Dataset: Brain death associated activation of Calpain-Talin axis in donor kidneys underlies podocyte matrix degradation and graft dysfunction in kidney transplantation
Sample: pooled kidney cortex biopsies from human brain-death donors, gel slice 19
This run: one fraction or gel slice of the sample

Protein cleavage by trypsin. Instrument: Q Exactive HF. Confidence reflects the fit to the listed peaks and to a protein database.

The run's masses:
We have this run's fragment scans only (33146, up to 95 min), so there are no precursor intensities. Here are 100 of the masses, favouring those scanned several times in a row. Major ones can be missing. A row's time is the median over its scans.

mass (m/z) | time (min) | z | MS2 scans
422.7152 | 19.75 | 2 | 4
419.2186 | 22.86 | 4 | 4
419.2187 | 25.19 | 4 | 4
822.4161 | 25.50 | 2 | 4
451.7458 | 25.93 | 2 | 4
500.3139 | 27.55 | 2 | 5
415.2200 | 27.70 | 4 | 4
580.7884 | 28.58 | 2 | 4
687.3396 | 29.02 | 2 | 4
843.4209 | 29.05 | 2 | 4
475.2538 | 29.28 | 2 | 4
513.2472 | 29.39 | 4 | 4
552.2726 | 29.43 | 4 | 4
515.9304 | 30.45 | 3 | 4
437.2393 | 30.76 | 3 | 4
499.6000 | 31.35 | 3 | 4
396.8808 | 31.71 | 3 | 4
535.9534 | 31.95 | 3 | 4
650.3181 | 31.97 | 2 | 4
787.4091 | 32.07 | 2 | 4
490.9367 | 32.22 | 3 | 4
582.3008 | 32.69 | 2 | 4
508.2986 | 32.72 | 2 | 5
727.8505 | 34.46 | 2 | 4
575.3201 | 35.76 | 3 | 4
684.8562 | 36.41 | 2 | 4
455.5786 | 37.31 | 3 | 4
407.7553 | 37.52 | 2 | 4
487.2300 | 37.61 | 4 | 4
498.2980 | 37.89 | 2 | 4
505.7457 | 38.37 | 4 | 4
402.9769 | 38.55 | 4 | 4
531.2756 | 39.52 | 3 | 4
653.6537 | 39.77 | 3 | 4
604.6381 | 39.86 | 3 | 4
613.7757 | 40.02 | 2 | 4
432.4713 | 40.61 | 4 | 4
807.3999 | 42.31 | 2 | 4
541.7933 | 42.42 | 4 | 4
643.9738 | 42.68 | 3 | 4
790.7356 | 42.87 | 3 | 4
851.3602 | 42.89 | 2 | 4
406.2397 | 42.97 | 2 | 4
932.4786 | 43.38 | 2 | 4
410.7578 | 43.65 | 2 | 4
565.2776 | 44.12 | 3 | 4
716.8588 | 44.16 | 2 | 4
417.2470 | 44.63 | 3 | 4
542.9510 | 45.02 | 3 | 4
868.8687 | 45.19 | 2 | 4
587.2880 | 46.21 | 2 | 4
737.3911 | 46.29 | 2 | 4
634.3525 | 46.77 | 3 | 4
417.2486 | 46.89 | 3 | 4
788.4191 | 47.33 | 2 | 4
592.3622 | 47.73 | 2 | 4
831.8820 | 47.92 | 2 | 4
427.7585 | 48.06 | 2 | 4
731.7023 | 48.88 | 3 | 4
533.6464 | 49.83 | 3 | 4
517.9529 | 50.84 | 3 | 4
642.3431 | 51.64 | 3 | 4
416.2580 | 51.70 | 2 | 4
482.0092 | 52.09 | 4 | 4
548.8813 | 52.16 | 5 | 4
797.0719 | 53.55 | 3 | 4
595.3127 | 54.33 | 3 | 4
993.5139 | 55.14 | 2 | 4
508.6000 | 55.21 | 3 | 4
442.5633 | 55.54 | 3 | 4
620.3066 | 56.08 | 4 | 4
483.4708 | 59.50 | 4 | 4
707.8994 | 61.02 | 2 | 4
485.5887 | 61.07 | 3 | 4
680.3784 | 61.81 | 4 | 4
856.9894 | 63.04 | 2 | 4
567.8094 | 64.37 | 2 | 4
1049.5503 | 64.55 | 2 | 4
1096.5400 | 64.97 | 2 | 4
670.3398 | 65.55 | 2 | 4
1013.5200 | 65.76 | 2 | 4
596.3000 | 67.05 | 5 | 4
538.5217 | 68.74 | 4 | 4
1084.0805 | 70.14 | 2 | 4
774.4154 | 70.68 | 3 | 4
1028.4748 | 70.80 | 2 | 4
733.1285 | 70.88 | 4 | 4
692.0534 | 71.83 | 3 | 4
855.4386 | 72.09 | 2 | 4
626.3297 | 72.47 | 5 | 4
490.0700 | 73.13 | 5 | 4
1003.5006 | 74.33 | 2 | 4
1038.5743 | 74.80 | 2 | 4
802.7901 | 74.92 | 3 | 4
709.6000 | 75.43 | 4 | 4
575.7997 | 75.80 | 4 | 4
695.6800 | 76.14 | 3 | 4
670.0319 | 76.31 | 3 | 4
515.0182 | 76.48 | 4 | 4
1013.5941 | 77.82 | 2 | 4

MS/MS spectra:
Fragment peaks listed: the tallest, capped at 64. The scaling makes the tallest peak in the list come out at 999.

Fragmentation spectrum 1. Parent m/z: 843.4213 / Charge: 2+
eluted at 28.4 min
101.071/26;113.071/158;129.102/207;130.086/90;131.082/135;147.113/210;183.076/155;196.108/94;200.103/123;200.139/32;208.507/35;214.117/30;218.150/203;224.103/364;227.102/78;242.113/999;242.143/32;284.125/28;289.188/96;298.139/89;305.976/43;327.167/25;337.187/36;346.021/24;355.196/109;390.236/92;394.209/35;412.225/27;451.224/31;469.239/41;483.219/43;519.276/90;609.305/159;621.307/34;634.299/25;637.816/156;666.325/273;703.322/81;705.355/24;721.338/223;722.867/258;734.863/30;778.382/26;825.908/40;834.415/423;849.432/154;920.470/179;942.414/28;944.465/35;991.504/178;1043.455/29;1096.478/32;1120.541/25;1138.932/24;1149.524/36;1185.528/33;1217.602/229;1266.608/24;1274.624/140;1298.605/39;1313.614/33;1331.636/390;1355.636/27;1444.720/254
Peptide call: (ac)-AQLGGPEAAKSDETAAK 80%; else other 20%
Source protein: Heat shock protein beta-1 (HSPB1, P04792), if the peptide is right
Peaks accounted for: 101.071 [imm. Q]; 129.102 [y1-H2O]; 130.086 [y1-NH3]; 147.113 [y1]; 200.139 [y2-H2O]; 214.117 [a2]; 218.150 [y2]; 224.103 [b2-H2O]; 227.102 [int(PE)]; 242.113 [b2]; 284.125 [int(GPE)]; 289.188 [y3]; 298.139 [int(PEA)]; 337.187 [b3-H2O]; 355.196 [b3]; 390.236 [y4]; 394.209 [b4-H2O]; 412.225 [b4]; 451.224 [b5-H2O]; 469.239 [b5]; 519.276 [y5]; 609.305 [y12(2+)]; 634.299 [y6]; 637.816 [y13(2+)]; 666.325 [y14(2+)]; 703.322 [y7-H2O]; 721.338 [y7]; 722.867 [y15(2+)]; 778.382 [y16-NH3(2+)]; 834.415 [precursor-H2O(2+)]; 849.432 [y8]; 920.470 [y9]; 991.504 [y10]; 1120.541 [y11]; 1217.602 [y12]; 1274.624 [y13]; 1331.636 [y14]; 1444.720 [y15]

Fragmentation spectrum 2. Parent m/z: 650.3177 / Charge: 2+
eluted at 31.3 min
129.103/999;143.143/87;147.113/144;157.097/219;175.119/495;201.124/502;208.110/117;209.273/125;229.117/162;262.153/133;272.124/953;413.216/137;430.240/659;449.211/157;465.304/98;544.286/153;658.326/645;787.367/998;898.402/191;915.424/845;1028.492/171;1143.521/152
Peptide call: GVDLQENNPASR 99%
Source protein: Ras-related protein Rab-5C (RAB5C, P51148)
Peaks accounted for: 129.103 [a2]; 157.097 [b2]; 175.119 [y1]; 201.124 [int(DL-CO)]; 229.117 [int(DL)]; 262.153 [y2]; 272.124 [b3]; 413.216 [y4-NH3]; 430.240 [y4]; 449.211 [y8-H2O(2+)]; 544.286 [y5]; 658.326 [y6]; 787.367 [y7]; 898.402 [y8-NH3]; 915.424 [y8]; 1143.521 [y10]

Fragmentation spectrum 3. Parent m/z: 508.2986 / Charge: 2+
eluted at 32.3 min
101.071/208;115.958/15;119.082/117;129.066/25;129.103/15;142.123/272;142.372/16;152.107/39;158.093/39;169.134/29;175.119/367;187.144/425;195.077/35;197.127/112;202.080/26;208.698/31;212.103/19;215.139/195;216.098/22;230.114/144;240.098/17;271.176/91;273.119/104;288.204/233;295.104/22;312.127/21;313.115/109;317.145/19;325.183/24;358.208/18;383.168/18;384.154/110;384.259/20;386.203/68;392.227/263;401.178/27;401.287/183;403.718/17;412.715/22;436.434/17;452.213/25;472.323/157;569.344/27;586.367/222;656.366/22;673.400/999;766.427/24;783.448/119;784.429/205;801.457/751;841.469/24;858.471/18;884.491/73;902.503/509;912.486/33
Peptide call: ITQSNAILR 99%
Source protein: Glutathione S-transferase Mu 3 (GSTM3, P21266) (or a close relative)
Peaks accounted for: 101.071 [imm. Q]; 158.093 [y1-NH3]; 175.119 [y1]; 187.144 [a2]; 197.127 [b2-H2O]; 202.080 [int(SN)]; 212.103 [int(TQ-H2O)]; 215.139 [b2]; 216.098 [int(QS)]; 230.114 [int(TQ)]; 271.176 [y2-NH3]; 273.119 [int(SNA)]; 288.204 [y2]; 317.145 [int(TQS)]; 325.183 [b3-H2O]; 384.259 [y3-NH3]; 386.203 [int(SNAI)]; 392.227 [y7-H2O(2+)]; 401.178 [int(QSNA)]; 401.287 [y3]; 472.323 [y4]; 569.344 [y5-NH3]; 586.367 [y5]; 656.366 [y6-NH3]; 673.400 [y6]; 783.448 [y7-H2O]; 784.429 [y7-NH3]; 801.457 [y7]; 884.491 [y8-H2O]; 902.503 [y8]

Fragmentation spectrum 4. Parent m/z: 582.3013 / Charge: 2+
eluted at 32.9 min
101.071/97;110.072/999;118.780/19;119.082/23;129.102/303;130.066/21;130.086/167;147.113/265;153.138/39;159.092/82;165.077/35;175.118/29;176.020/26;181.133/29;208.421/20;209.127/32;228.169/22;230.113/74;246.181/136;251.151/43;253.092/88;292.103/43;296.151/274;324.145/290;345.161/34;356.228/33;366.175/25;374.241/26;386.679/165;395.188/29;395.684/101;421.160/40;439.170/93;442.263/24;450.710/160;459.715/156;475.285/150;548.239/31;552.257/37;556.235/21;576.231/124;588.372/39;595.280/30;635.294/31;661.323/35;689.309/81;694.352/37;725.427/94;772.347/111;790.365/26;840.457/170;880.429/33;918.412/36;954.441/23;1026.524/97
Peptide call: HWDHLTQVK 99%
Source protein: Enoyl-CoA hydratase, mitochondrial (ECHS1, P30084)
Peaks accounted for: 101.071 [imm. Q]; 110.072 [imm. H]; 129.102 [y1-H2O]; 130.086 [y1-NH3]; 147.113 [y1]; 159.092 [imm. W]; 228.169 [y2-H2O]; 230.113 [int(TQ)]; 246.181 [y2]; 251.151 [int(HL)]; 253.092 [int(DH)]; 296.151 [a2]; 324.145 [b2]; 345.161 [b5(2+)]; 356.228 [y3-H2O]; 366.175 [int(DHL)]; 374.241 [y3]; 386.679 [b6-H2O(2+)]; 395.684 [b6(2+)]; 421.160 [b3-H2O]; 439.170 [b3]; 442.263 [int(LTQV)]; 450.710 [b7-H2O(2+)]; 459.715 [b7(2+)]; 475.285 [y4]; 548.239 [a4]; 552.257 [int(WDHL)]; 576.231 [b4]; 588.372 [y5]; 661.323 [a5]; 689.309 [b5]; 725.427 [y6]; 772.347 [b6-H2O]; 790.365 [b6]; 840.457 [y7]; 918.412 [b7]; 1026.524 [y8]

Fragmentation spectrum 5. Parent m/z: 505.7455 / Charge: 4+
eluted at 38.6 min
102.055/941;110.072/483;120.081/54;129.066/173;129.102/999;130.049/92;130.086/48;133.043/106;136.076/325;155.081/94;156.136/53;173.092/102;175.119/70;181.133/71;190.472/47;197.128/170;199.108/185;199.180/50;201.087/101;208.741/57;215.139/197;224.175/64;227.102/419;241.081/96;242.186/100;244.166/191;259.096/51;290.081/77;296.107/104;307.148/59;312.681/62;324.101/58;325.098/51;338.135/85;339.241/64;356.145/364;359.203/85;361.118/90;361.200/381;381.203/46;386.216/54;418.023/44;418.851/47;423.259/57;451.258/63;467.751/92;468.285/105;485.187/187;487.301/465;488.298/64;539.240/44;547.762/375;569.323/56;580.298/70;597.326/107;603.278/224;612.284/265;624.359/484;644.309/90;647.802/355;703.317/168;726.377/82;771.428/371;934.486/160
Peptide call: KLPEEEAEC(cam)YFHSRPK 99%
Source protein: Pyridoxine-5'-phosphate oxidase (PNPO, Q9NVS9)
Peaks accounted for: 102.055 [imm. E]; 110.072 [imm. H]; 120.081 [imm. F]; 129.102 [y1-H2O]; 130.086 [y1-NH3]; 133.043 [imm. C(cam)]; 136.076 [imm. Y]; 173.092 [int(EA-CO)]; 199.108 [int(PE-CO)]; 201.087 [int(EA)]; 224.175 [b2-H2O]; 227.102 [int(PE)]; 242.186 [b2]; 244.166 [y2]; 290.081 [int(EC(cam))]; 296.107 [int(C(cam)Y-CO)]; 312.681 [y5(2+)]; 324.101 [int(C(cam)Y)]; 338.135 [int(PEE-H2O)]; 339.241 [b3]; 356.145 [int(PEE)]; 361.118 [int(AEC(cam))]; 381.203 [int(HSR)]; 386.216 [y6(2+)]; 451.258 [b4-NH3]; 467.751 [y7(2+)]; 468.285 [b4]; 485.187 [int(PEEE)]; 487.301 [y4]; 539.240 [y8-NH3(2+)]; 547.762 [y8(2+)]; 580.298 [b5-NH3]; 597.326 [b5]; 603.278 [y9-H2O(2+)]; 612.284 [y9(2+)]; 624.359 [y5]; 647.802 [y10(2+)]; 703.317 [y11-H2O(2+)]; 726.377 [b6]; 771.428 [y6]; 934.486 [y7]

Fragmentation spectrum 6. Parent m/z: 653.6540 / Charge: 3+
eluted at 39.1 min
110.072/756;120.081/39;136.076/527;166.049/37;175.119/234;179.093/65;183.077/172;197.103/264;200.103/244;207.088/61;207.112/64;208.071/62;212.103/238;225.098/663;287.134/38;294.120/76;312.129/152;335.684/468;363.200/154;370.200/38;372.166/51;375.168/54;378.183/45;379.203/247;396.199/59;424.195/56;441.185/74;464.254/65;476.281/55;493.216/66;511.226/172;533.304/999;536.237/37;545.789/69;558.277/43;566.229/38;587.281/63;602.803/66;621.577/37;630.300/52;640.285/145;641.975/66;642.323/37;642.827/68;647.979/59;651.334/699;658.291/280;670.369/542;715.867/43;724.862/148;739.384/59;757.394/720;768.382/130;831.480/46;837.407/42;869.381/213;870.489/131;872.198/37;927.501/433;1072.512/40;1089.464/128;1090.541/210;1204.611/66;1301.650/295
Peptide call: AQSHSFPNYGLSHGLTSR 99%
Source protein: Haloacid dehalogenase-like hydrolase domain-containing protein 3 (HDHD3, Q9BSH5)
Peaks accounted for: 110.072 [imm. H]; 120.081 [imm. F]; 136.076 [imm. Y]; 175.119 [y1]; 183.077 [b2-NH3]; 197.103 [int(SH-CO)]; 200.103 [b2]; 207.088 [int(SH-H2O)]; 212.103 [int(PN)]; 225.098 [int(SH)]; 287.134 [b3]; 294.120 [int(SHS-H2O)]; 312.129 [int(SHS)]; 335.684 [y6(2+)]; 363.200 [y3]; 370.200 [y7-H2O(2+)]; 372.166 [int(HSF)]; 375.168 [int(PNY)]; 378.183 [b7(2+)]; 379.203 [y7(2+)]; 396.199 [a4]; 424.195 [b4]; 464.254 [y9(2+)]; 476.281 [y4]; 493.216 [b5-H2O]; 511.226 [b5]; 533.304 [y5]; 536.237 [b10-H2O(2+)]; 545.789 [y10(2+)]; 558.277 [y15(3+)]; 602.803 [y11(2+)]; 630.300 [a6]; 640.285 [b6-H2O]; 642.323 [y12-H2O(2+)]; 642.827 [y12-NH3(2+)]; 647.979 [precursor-NH3(3+)]; 651.334 [y12(2+)]; 658.291 [b6]; 670.369 [y6]; 715.867 [y13-H2O(2+)]; 724.862 [y13(2+)]; 739.384 [y7-H2O]; 757.394 [y7]; 768.382 [y14(2+)]; 869.381 [b8]; 870.489 [y8]; 927.501 [y9]; 1089.464 [b10]; 1204.611 [y11]; 1301.650 [y12]

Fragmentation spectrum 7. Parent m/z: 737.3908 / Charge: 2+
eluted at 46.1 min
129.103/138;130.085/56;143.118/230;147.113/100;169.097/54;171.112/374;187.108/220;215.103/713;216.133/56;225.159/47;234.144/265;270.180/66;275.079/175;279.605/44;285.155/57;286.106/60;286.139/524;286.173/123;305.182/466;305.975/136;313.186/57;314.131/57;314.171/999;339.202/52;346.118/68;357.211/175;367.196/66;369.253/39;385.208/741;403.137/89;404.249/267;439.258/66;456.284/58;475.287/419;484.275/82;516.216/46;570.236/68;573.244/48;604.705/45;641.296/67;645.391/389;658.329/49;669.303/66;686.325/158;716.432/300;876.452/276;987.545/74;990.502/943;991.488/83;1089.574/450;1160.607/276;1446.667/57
Peptide call: VDVAVNC(cam)AGIAVASK 99%
Source protein: 3-hydroxyacyl-CoA dehydrogenase type-2 (HSD17B10, Q99714)
Peaks accounted for: 129.103 [y1-H2O]; 130.085 [y1-NH3]; 143.118 [int(VA-CO)]; 147.113 [y1]; 171.112 [int(VA)]; 187.108 [a2]; 215.103 [b2]; 216.133 [y2-H2O]; 234.144 [y2]; 270.180 [int(VAV)]; 275.079 [int(NC(cam))]; 285.155 [int(AVN)]; 286.139 [int(DVA)]; 286.173 [a3]; 305.182 [y3]; 313.186 [int(AGIA)]; 314.171 [b3]; 346.118 [int(NC(cam)A)]; 357.211 [a4]; 367.196 [b4-H2O]; 385.208 [b4]; 403.137 [int(NC(cam)AG)]; 404.249 [y4]; 456.284 [a5]; 475.287 [y5]; 484.275 [b5]; 645.391 [y7]; 716.432 [y8]; 876.452 [y9]; 990.502 [y10]; 1089.574 [y11]; 1160.607 [y12]

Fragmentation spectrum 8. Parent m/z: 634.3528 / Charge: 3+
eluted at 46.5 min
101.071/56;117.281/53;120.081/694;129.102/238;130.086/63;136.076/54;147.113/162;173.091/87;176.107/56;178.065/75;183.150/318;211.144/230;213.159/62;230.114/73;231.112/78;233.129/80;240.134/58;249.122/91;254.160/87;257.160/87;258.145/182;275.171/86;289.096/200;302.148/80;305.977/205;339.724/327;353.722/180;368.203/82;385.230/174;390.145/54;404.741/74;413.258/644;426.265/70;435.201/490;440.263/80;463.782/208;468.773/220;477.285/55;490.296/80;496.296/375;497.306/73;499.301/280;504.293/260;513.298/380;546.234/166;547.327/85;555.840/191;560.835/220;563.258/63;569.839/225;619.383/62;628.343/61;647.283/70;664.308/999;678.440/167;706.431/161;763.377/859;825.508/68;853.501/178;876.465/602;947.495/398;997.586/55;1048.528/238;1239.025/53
Peptide call: RPNKPLFTALVTQC(cam)QK 99%
Source protein: NAD(P)H-hydrate epimerase (NAXE, Q8NCW5)
Peaks accounted for: 101.071 [imm. Q]; 120.081 [imm. F]; 129.102 [y1-H2O]; 130.086 [y1-NH3]; 147.113 [y1]; 173.091 [int(TA)]; 183.150 [int(PL-CO)]; 211.144 [int(PL)]; 213.159 [int(LV)]; 230.114 [int(TQ)]; 231.112 [int(FT-H2O)]; 249.122 [int(FT)]; 254.160 [b2]; 257.160 [y2-H2O]; 258.145 [y2-NH3]; 275.171 [y2]; 289.096 [int(QC(cam))]; 353.722 [b6(2+)]; 368.203 [b3]; 390.145 [int(TQC(cam))]; 435.201 [y3]; 468.773 [b8-H2O(2+)]; 496.296 [b4]; 504.293 [b9-H2O(2+)]; 513.298 [b9(2+)]; 546.234 [y4-NH3]; 560.835 [b10-H2O(2+)]; 563.258 [y4]; 569.839 [b10(2+)]; 619.383 [b11(2+)]; 628.343 [precursor-H2O(3+)]; 647.283 [y5-NH3]; 664.308 [y5]; 678.440 [a6]; 706.431 [b6]; 763.377 [y6]; 825.508 [a7]; 853.501 [b7]; 876.465 [y7]; 947.495 [y8]; 1048.528 [y9]

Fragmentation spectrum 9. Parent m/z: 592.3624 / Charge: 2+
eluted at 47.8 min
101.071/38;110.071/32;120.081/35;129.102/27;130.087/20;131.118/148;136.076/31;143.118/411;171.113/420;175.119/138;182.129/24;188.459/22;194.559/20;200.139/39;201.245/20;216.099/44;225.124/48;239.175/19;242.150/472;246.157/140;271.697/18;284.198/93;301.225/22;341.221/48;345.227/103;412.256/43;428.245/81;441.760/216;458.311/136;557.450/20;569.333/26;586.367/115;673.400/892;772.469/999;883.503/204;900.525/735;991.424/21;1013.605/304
Peptide call: AVIQVSQIVAR 99%
Source protein: L-xylulose reductase (DCXR, Q7Z4W1)
Peaks accounted for: 101.071 [imm. Q]; 143.118 [a2]; 171.113 [b2]; 175.119 [y1]; 216.099 [int(SQ)]; 242.150 [int(IQ)]; 246.157 [y2]; 284.198 [b3]; 341.221 [int(VIQ)]; 345.227 [y3]; 412.256 [b4]; 441.760 [y8-H2O(2+)]; 458.311 [y4]; 586.367 [y5]; 673.400 [y6]; 772.469 [y7]; 883.503 [y8-NH3]; 900.525 [y8]; 1013.605 [y9]

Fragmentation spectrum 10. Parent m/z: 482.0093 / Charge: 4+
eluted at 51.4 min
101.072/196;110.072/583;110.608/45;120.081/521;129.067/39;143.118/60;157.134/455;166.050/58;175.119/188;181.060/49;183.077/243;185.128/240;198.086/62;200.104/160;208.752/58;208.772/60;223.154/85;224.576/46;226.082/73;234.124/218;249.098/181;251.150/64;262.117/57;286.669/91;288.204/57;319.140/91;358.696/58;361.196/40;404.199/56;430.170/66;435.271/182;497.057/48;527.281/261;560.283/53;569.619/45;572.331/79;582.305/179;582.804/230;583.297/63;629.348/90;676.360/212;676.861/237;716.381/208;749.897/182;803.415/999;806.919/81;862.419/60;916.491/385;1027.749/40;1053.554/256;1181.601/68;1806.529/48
Peptide call: IAQNFGLQHLSSGHFLR 99%
Source protein: Adenylate kinase 4, mitochondrial (AK4, P27144)
Peaks accounted for: 101.072 [imm. Q]; 110.072 [imm. H]; 120.081 [imm. F]; 157.134 [a2]; 175.119 [y1]; 185.128 [b2]; 200.104 [int(AQ)]; 223.154 [int(HL-CO)]; 234.124 [int(NF-CO)]; 251.150 [int(HL)]; 262.117 [int(NF)]; 286.669 [y4(2+)]; 288.204 [y2]; 319.140 [int(NFG)]; 358.696 [y6(2+)]; 435.271 [y3]; 527.281 [y9(2+)]; 572.331 [y4]; 582.305 [y10-H2O(2+)]; 582.804 [y10-NH3(2+)]; 629.348 [y5]; 676.360 [y12(2+)]; 676.861 [y12(2+) iso1]; 716.381 [y6]; 749.897 [y13(2+)]; 803.415 [y7]; 806.919 [y14(2+)]; 916.491 [y8]; 1053.554 [y9]; 1181.601 [y10]

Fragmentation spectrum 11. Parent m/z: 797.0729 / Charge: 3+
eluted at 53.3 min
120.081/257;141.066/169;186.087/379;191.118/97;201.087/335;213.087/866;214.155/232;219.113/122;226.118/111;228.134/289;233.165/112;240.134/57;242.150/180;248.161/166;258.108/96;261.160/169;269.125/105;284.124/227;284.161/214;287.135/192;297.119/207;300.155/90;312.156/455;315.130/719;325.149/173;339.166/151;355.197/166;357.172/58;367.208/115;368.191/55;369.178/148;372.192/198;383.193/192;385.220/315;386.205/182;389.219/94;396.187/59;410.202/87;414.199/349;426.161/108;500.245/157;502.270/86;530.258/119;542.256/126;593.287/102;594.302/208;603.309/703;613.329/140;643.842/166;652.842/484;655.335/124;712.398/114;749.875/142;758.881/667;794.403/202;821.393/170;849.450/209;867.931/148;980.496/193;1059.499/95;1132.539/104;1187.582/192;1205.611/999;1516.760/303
Peptide call: GGAEVQIFAPDVPQMHVIDHTK 99%
Source protein: Glutamine amidotransferase-like class 1 domain-containing protein 3, mitochondrial (GATD3, P0DPI2)
Peaks accounted for: 120.081 [imm. F]; 186.087 [b3]; 191.118 [int(FA-CO)]; 201.087 [int(AE)]; 213.087 [int(PD)]; 214.155 [int(QI-CO)]; 219.113 [int(FA)]; 226.118 [int(PQ)]; 228.134 [int(VQ)]; 233.165 [int(IF-CO)]; 242.150 [int(QI)]; 248.161 [y2]; 258.108 [int(GAE)]; 261.160 [int(IF)]; 284.124 [int(APD)]; 287.135 [a4]; 297.119 [b4-H2O]; 300.155 [int(AEV)]; 312.156 [int(PDV)]; 315.130 [b4]; 367.208 [y3-H2O]; 368.191 [y3-NH3]; 383.193 [int(APDV)]; 385.220 [y3]; 386.205 [a5]; 389.219 [int(QIF)]; 396.187 [b5-H2O]; 414.199 [b5]; 500.245 [y4]; 542.256 [b6]; 593.287 [int(PQMHV)]; 594.302 [y10-H2O(2+)]; 603.309 [y10(2+)]; 613.329 [y5]; 643.842 [y11-H2O(2+)]; 652.842 [y11(2+)]; 655.335 [b7]; 712.398 [y6]; 749.875 [y13-H2O(2+)]; 758.881 [y13(2+)]; 794.403 [y14(2+)]; 849.450 [y7]; 867.931 [y15(2+)]; 980.496 [y8]; 1205.611 [y10]; 1516.760 [y13]

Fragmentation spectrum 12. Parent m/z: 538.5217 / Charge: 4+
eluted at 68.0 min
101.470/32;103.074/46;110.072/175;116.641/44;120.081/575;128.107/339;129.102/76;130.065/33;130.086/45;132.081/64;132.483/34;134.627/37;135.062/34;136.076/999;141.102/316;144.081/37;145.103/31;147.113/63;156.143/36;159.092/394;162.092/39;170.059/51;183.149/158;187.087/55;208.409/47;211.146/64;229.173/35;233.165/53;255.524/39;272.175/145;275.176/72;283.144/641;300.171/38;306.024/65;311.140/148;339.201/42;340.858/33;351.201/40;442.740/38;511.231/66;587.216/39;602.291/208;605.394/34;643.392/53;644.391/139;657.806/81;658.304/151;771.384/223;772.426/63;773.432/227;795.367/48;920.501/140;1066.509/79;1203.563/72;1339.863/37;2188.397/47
Peptide call: YFLWPLQHGTLHFC(cam)GFK 99%
Source protein: Ribosyldihydronicotinamide dehydrogenase [quinone] (NQO2, P16083)
Peaks accounted for: 110.072 [imm. H]; 120.081 [imm. F]; 129.102 [y1-H2O]; 130.086 [y1-NH3]; 136.076 [imm. Y]; 147.113 [y1]; 159.092 [imm. W]; 183.149 [int(PL-CO)]; 211.146 [int(PL)]; 272.175 [int(LW-CO)]; 283.144 [a2]; 300.171 [int(LW)]; 311.140 [b2]; 339.201 [int(PLQ)]; 351.201 [y3]; 511.231 [y4]; 602.291 [y10(2+)]; 657.806 [y11-NH3(2+)]; 658.304 [y5]; 771.384 [y13(2+)]; 795.367 [y6]; 1066.509 [y9]; 1203.563 [y10]

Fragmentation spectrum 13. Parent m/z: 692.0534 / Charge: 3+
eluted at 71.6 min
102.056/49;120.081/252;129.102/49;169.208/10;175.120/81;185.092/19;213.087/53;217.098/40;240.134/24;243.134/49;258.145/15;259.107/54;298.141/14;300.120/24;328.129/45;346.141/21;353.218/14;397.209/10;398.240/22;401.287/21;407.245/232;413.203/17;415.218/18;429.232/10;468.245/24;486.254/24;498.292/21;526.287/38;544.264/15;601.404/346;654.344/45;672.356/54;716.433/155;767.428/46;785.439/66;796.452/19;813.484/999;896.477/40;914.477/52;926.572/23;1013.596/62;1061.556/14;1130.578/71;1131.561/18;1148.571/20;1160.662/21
Peptide call: EKLDSVIEFSIPDSLLIR 99%
Source protein: Adenylate kinase 2, mitochondrial (AK2, P54819)
Peaks accounted for: 102.056 [a1]; 120.081 [imm. F]; 175.120 [y1]; 185.092 [int(PD-CO)]; 213.087 [int(PD)]; 240.134 [b2-H2O]; 243.134 [int(IE)]; 258.145 [b2]; 300.120 [int(PDS)]; 353.218 [b3-H2O]; 398.240 [y7-H2O(2+)]; 401.287 [y3]; 407.245 [y7(2+)]; 413.203 [int(SIPD)]; 415.218 [int(LDSV)]; 429.232 [int(SVIE)]; 468.245 [b4-H2O]; 486.254 [b4]; 498.292 [y9-H2O(2+)]; 526.287 [int(PDSLL)]; 601.404 [y5]; 654.344 [b6-H2O]; 672.356 [b6]; 716.433 [y6]; 767.428 [b7-H2O]; 785.439 [b7]; 796.452 [y7-NH3]; 813.484 [y7]; 896.477 [b8-H2O]; 914.477 [b8]; 926.572 [y8]; 1013.596 [y9]; 1061.556 [b9]; 1130.578 [b10-H2O]; 1131.561 [b10-NH3]; 1148.571 [b10]; 1160.662 [y10]

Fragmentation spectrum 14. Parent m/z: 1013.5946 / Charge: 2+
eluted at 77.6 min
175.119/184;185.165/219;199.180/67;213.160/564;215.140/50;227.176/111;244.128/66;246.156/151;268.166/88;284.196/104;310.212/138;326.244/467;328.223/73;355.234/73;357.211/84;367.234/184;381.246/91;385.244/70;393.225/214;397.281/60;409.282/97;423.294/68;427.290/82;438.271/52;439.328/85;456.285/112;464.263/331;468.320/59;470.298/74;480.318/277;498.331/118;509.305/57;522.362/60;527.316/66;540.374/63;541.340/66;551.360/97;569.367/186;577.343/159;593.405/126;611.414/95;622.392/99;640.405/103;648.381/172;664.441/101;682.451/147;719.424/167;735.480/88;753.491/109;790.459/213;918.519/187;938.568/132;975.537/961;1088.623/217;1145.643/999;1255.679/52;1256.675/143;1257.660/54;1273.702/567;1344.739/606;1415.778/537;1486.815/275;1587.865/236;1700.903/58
Peptide call: VIILTAAAQGIGQAAALAFAR 99%
Source protein: Dehydrogenase/reductase SDR family member 6 (BDH2, Q9BUT1)
Peaks accounted for: 175.119 [y1]; 185.165 [a2]; 199.180 [int(II-CO)]; 213.160 [b2]; 215.140 [int(LT)]; 227.176 [int(II)]; 244.128 [int(TAA)]; 246.156 [y2]; 310.212 [int(ILT-H2O)]; 326.244 [b3]; 328.223 [int(ILT)]; 357.211 [int(LTAA)]; 393.225 [y3]; 439.328 [b4]; 464.263 [y4]; 522.362 [b5-H2O]; 540.374 [b5]; 577.343 [y5]; 593.405 [b6-H2O]; 611.414 [b6]; 648.381 [y6]; 664.441 [b7-H2O]; 682.451 [b7]; 719.424 [y7]; 735.480 [b8-H2O]; 753.491 [b8]; 790.459 [y8]; 918.519 [y9]; 938.568 [b10]; 975.537 [y10]; 1088.623 [y11]; 1145.643 [y12]; 1256.675 [y13-NH3]; 1273.702 [y13]; 1344.739 [y14]; 1415.778 [y15]; 1486.815 [y16]; 1587.865 [y17]

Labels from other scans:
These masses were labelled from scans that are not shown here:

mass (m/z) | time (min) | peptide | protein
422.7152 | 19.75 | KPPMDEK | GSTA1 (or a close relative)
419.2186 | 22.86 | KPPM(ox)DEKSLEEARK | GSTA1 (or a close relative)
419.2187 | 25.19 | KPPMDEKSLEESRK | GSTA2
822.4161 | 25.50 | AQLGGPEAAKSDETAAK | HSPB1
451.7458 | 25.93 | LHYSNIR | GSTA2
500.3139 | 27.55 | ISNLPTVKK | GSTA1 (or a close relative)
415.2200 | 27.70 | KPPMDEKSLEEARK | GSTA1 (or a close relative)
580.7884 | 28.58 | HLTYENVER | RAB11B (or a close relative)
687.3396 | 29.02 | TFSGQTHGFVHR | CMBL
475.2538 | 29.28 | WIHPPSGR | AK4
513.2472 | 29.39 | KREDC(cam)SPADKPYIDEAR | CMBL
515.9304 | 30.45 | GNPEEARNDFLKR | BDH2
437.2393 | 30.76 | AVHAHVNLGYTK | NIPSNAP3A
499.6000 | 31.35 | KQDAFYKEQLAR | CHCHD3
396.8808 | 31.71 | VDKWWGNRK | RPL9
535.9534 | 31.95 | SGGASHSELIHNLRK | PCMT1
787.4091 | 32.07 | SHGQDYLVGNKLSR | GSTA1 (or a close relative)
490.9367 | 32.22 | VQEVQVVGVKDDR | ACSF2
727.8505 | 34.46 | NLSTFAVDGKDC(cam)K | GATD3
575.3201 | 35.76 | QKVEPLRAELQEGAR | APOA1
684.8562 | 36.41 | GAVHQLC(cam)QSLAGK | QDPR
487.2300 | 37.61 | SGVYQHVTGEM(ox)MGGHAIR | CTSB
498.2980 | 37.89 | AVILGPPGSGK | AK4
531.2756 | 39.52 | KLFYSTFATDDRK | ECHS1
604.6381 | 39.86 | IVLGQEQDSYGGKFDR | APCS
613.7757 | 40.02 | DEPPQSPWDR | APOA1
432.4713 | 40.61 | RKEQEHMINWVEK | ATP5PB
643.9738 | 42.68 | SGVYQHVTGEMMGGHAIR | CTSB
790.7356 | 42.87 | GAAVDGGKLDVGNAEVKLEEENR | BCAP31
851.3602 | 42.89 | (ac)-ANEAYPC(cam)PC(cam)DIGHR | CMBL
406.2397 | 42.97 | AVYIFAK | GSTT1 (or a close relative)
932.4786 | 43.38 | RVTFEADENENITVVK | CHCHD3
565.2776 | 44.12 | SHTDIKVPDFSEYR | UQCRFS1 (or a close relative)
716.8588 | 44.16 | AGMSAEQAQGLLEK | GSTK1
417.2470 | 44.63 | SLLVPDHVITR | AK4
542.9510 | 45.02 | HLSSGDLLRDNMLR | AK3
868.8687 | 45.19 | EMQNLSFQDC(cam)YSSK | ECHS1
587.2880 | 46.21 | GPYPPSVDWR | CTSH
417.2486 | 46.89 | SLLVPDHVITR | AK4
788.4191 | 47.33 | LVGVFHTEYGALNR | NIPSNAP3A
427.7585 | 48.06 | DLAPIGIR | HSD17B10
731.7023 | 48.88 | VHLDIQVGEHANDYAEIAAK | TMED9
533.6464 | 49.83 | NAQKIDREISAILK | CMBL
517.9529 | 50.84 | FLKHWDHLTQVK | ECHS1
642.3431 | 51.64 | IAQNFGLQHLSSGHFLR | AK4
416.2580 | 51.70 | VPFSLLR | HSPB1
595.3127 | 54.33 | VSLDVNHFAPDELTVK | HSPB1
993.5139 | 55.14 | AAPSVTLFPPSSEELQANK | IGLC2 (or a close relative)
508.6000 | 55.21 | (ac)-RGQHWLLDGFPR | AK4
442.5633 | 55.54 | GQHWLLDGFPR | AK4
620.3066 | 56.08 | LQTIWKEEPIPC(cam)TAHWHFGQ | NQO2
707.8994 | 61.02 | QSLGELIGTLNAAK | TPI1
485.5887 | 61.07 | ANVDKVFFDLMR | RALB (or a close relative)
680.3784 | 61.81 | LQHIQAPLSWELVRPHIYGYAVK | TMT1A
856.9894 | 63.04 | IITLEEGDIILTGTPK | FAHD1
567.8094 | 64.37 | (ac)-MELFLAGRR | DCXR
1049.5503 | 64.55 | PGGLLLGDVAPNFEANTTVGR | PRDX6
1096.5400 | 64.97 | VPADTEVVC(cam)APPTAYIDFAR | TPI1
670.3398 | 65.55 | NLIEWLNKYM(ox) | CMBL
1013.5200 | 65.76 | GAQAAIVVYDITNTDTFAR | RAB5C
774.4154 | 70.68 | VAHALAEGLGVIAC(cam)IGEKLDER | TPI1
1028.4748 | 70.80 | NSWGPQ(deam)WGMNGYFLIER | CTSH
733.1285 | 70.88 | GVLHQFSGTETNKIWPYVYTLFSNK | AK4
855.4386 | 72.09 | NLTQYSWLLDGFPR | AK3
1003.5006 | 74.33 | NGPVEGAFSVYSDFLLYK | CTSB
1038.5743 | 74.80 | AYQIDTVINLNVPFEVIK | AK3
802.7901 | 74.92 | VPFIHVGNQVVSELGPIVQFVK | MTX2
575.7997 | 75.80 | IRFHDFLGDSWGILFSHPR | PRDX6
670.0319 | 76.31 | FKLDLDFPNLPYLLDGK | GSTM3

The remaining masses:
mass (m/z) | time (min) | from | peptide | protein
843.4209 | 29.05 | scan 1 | (ac)-AQLGGPEAAKSDETAAK (uncertain) | HSPB1, if the peptide is right
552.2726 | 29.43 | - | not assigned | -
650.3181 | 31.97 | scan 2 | GVDLQENNPASR | RAB5C
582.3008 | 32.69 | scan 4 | HWDHLTQVK | ECHS1
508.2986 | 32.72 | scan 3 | ITQSNAILR | GSTM3 (or a close relative)
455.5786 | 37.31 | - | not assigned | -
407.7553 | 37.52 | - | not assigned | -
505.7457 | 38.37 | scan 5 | KLPEEEAEC(cam)YFHSRPK | PNPO
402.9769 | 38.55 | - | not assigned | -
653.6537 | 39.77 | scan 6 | AQSHSFPNYGLSHGLTSR | HDHD3
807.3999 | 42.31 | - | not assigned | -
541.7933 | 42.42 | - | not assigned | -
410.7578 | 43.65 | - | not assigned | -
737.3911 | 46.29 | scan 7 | VDVAVNC(cam)AGIAVASK | HSD17B10
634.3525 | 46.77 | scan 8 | RPNKPLFTALVTQC(cam)QK | NAXE
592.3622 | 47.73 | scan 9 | AVIQVSQIVAR | DCXR
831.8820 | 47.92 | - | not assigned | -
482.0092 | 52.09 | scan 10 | IAQNFGLQHLSSGHFLR | AK4
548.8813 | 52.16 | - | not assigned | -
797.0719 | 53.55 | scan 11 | GGAEVQIFAPDVPQMHVIDHTK | GATD3
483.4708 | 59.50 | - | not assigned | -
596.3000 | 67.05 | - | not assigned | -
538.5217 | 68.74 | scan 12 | YFLWPLQHGTLHFC(cam)GFK | NQO2
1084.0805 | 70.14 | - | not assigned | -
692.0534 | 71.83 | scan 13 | EKLDSVIEFSIPDSLLIR | AK2
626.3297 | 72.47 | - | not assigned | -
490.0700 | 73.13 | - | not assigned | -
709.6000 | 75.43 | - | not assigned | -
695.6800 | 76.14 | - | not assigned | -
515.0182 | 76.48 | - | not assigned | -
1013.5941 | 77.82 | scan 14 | VIILTAAAQGIGQAAALAFAR | BDH2

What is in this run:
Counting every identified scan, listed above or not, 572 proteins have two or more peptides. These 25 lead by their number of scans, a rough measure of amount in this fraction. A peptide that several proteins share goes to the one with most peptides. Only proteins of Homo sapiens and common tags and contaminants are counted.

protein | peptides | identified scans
Triosephosphate isomerase (TPI1, P60174) | 38 | 270
Glutathione S-transferase A1 (GSTA1, P08263) | 33 | 242
Enoyl-CoA hydratase, mitochondrial (ECHS1, P30084) | 34 | 170
Heat shock protein beta-1 (HSPB1, P04792) | 26 | 156
Adenylate kinase 4, mitochondrial (AK4, P27144) | 27 | 151
Peroxiredoxin-6 (PRDX6, P30041) | 29 | 133
Glutamine amidotransferase-like class 1 domain-containing protein 3, mitochondrial (GATD3, P0DPI2) | 27 | 95
3-hydroxyacyl-CoA dehydrogenase type-2 (HSD17B10, Q99714) | 22 | 88
Carboxymethylenebutenolidase homolog (CMBL, Q96DG6) | 27 | 85
L-xylulose reductase (DCXR, Q7Z4W1) | 26 | 78
Apolipoprotein A-I (APOA1, P02647) | 33 | 69
Glutathione S-transferase Mu 3 (GSTM3, P21266) | 26 | 68
B-cell receptor-associated protein 31 (BCAP31, P51572) | 25 | 64
Oxaloacetate tautomerase FAHD1, mitochondrial (FAHD1, Q6P587) | 19 | 64
Adenylate kinase 2, mitochondrial (AK2, P54819) | 29 | 63
NADH dehydrogenase [ubiquinone] iron-sulfur protein 3, mitochondrial (NDUFS3, O75489) | 28 | 62
Dehydrogenase/reductase SDR family member 6 (BDH2, Q9BUT1) | 21 | 62
Glutathione S-transferase theta-1 (GSTT1, P30711) | 25 | 58
MICOS complex subunit MIC19 (CHCHD3, Q9NX63) | 31 | 56
GTP:AMP phosphotransferase AK3, mitochondrial (AK3, Q9UIJ7) | 28 | 54
Dihydropteridine reductase (QDPR, P09417) | 17 | 54
Ribosyldihydronicotinamide dehydrogenase [quinone] (NQO2, P16083) | 17 | 52
Glutathione S-transferase kappa 1 (GSTK1, Q9Y2Q3) | 19 | 48
Alpha-crystallin B chain (CRYAB, P02511) | 19 | 48
Ras-related protein Rab-5C (RAB5C, P51148) | 17 | 47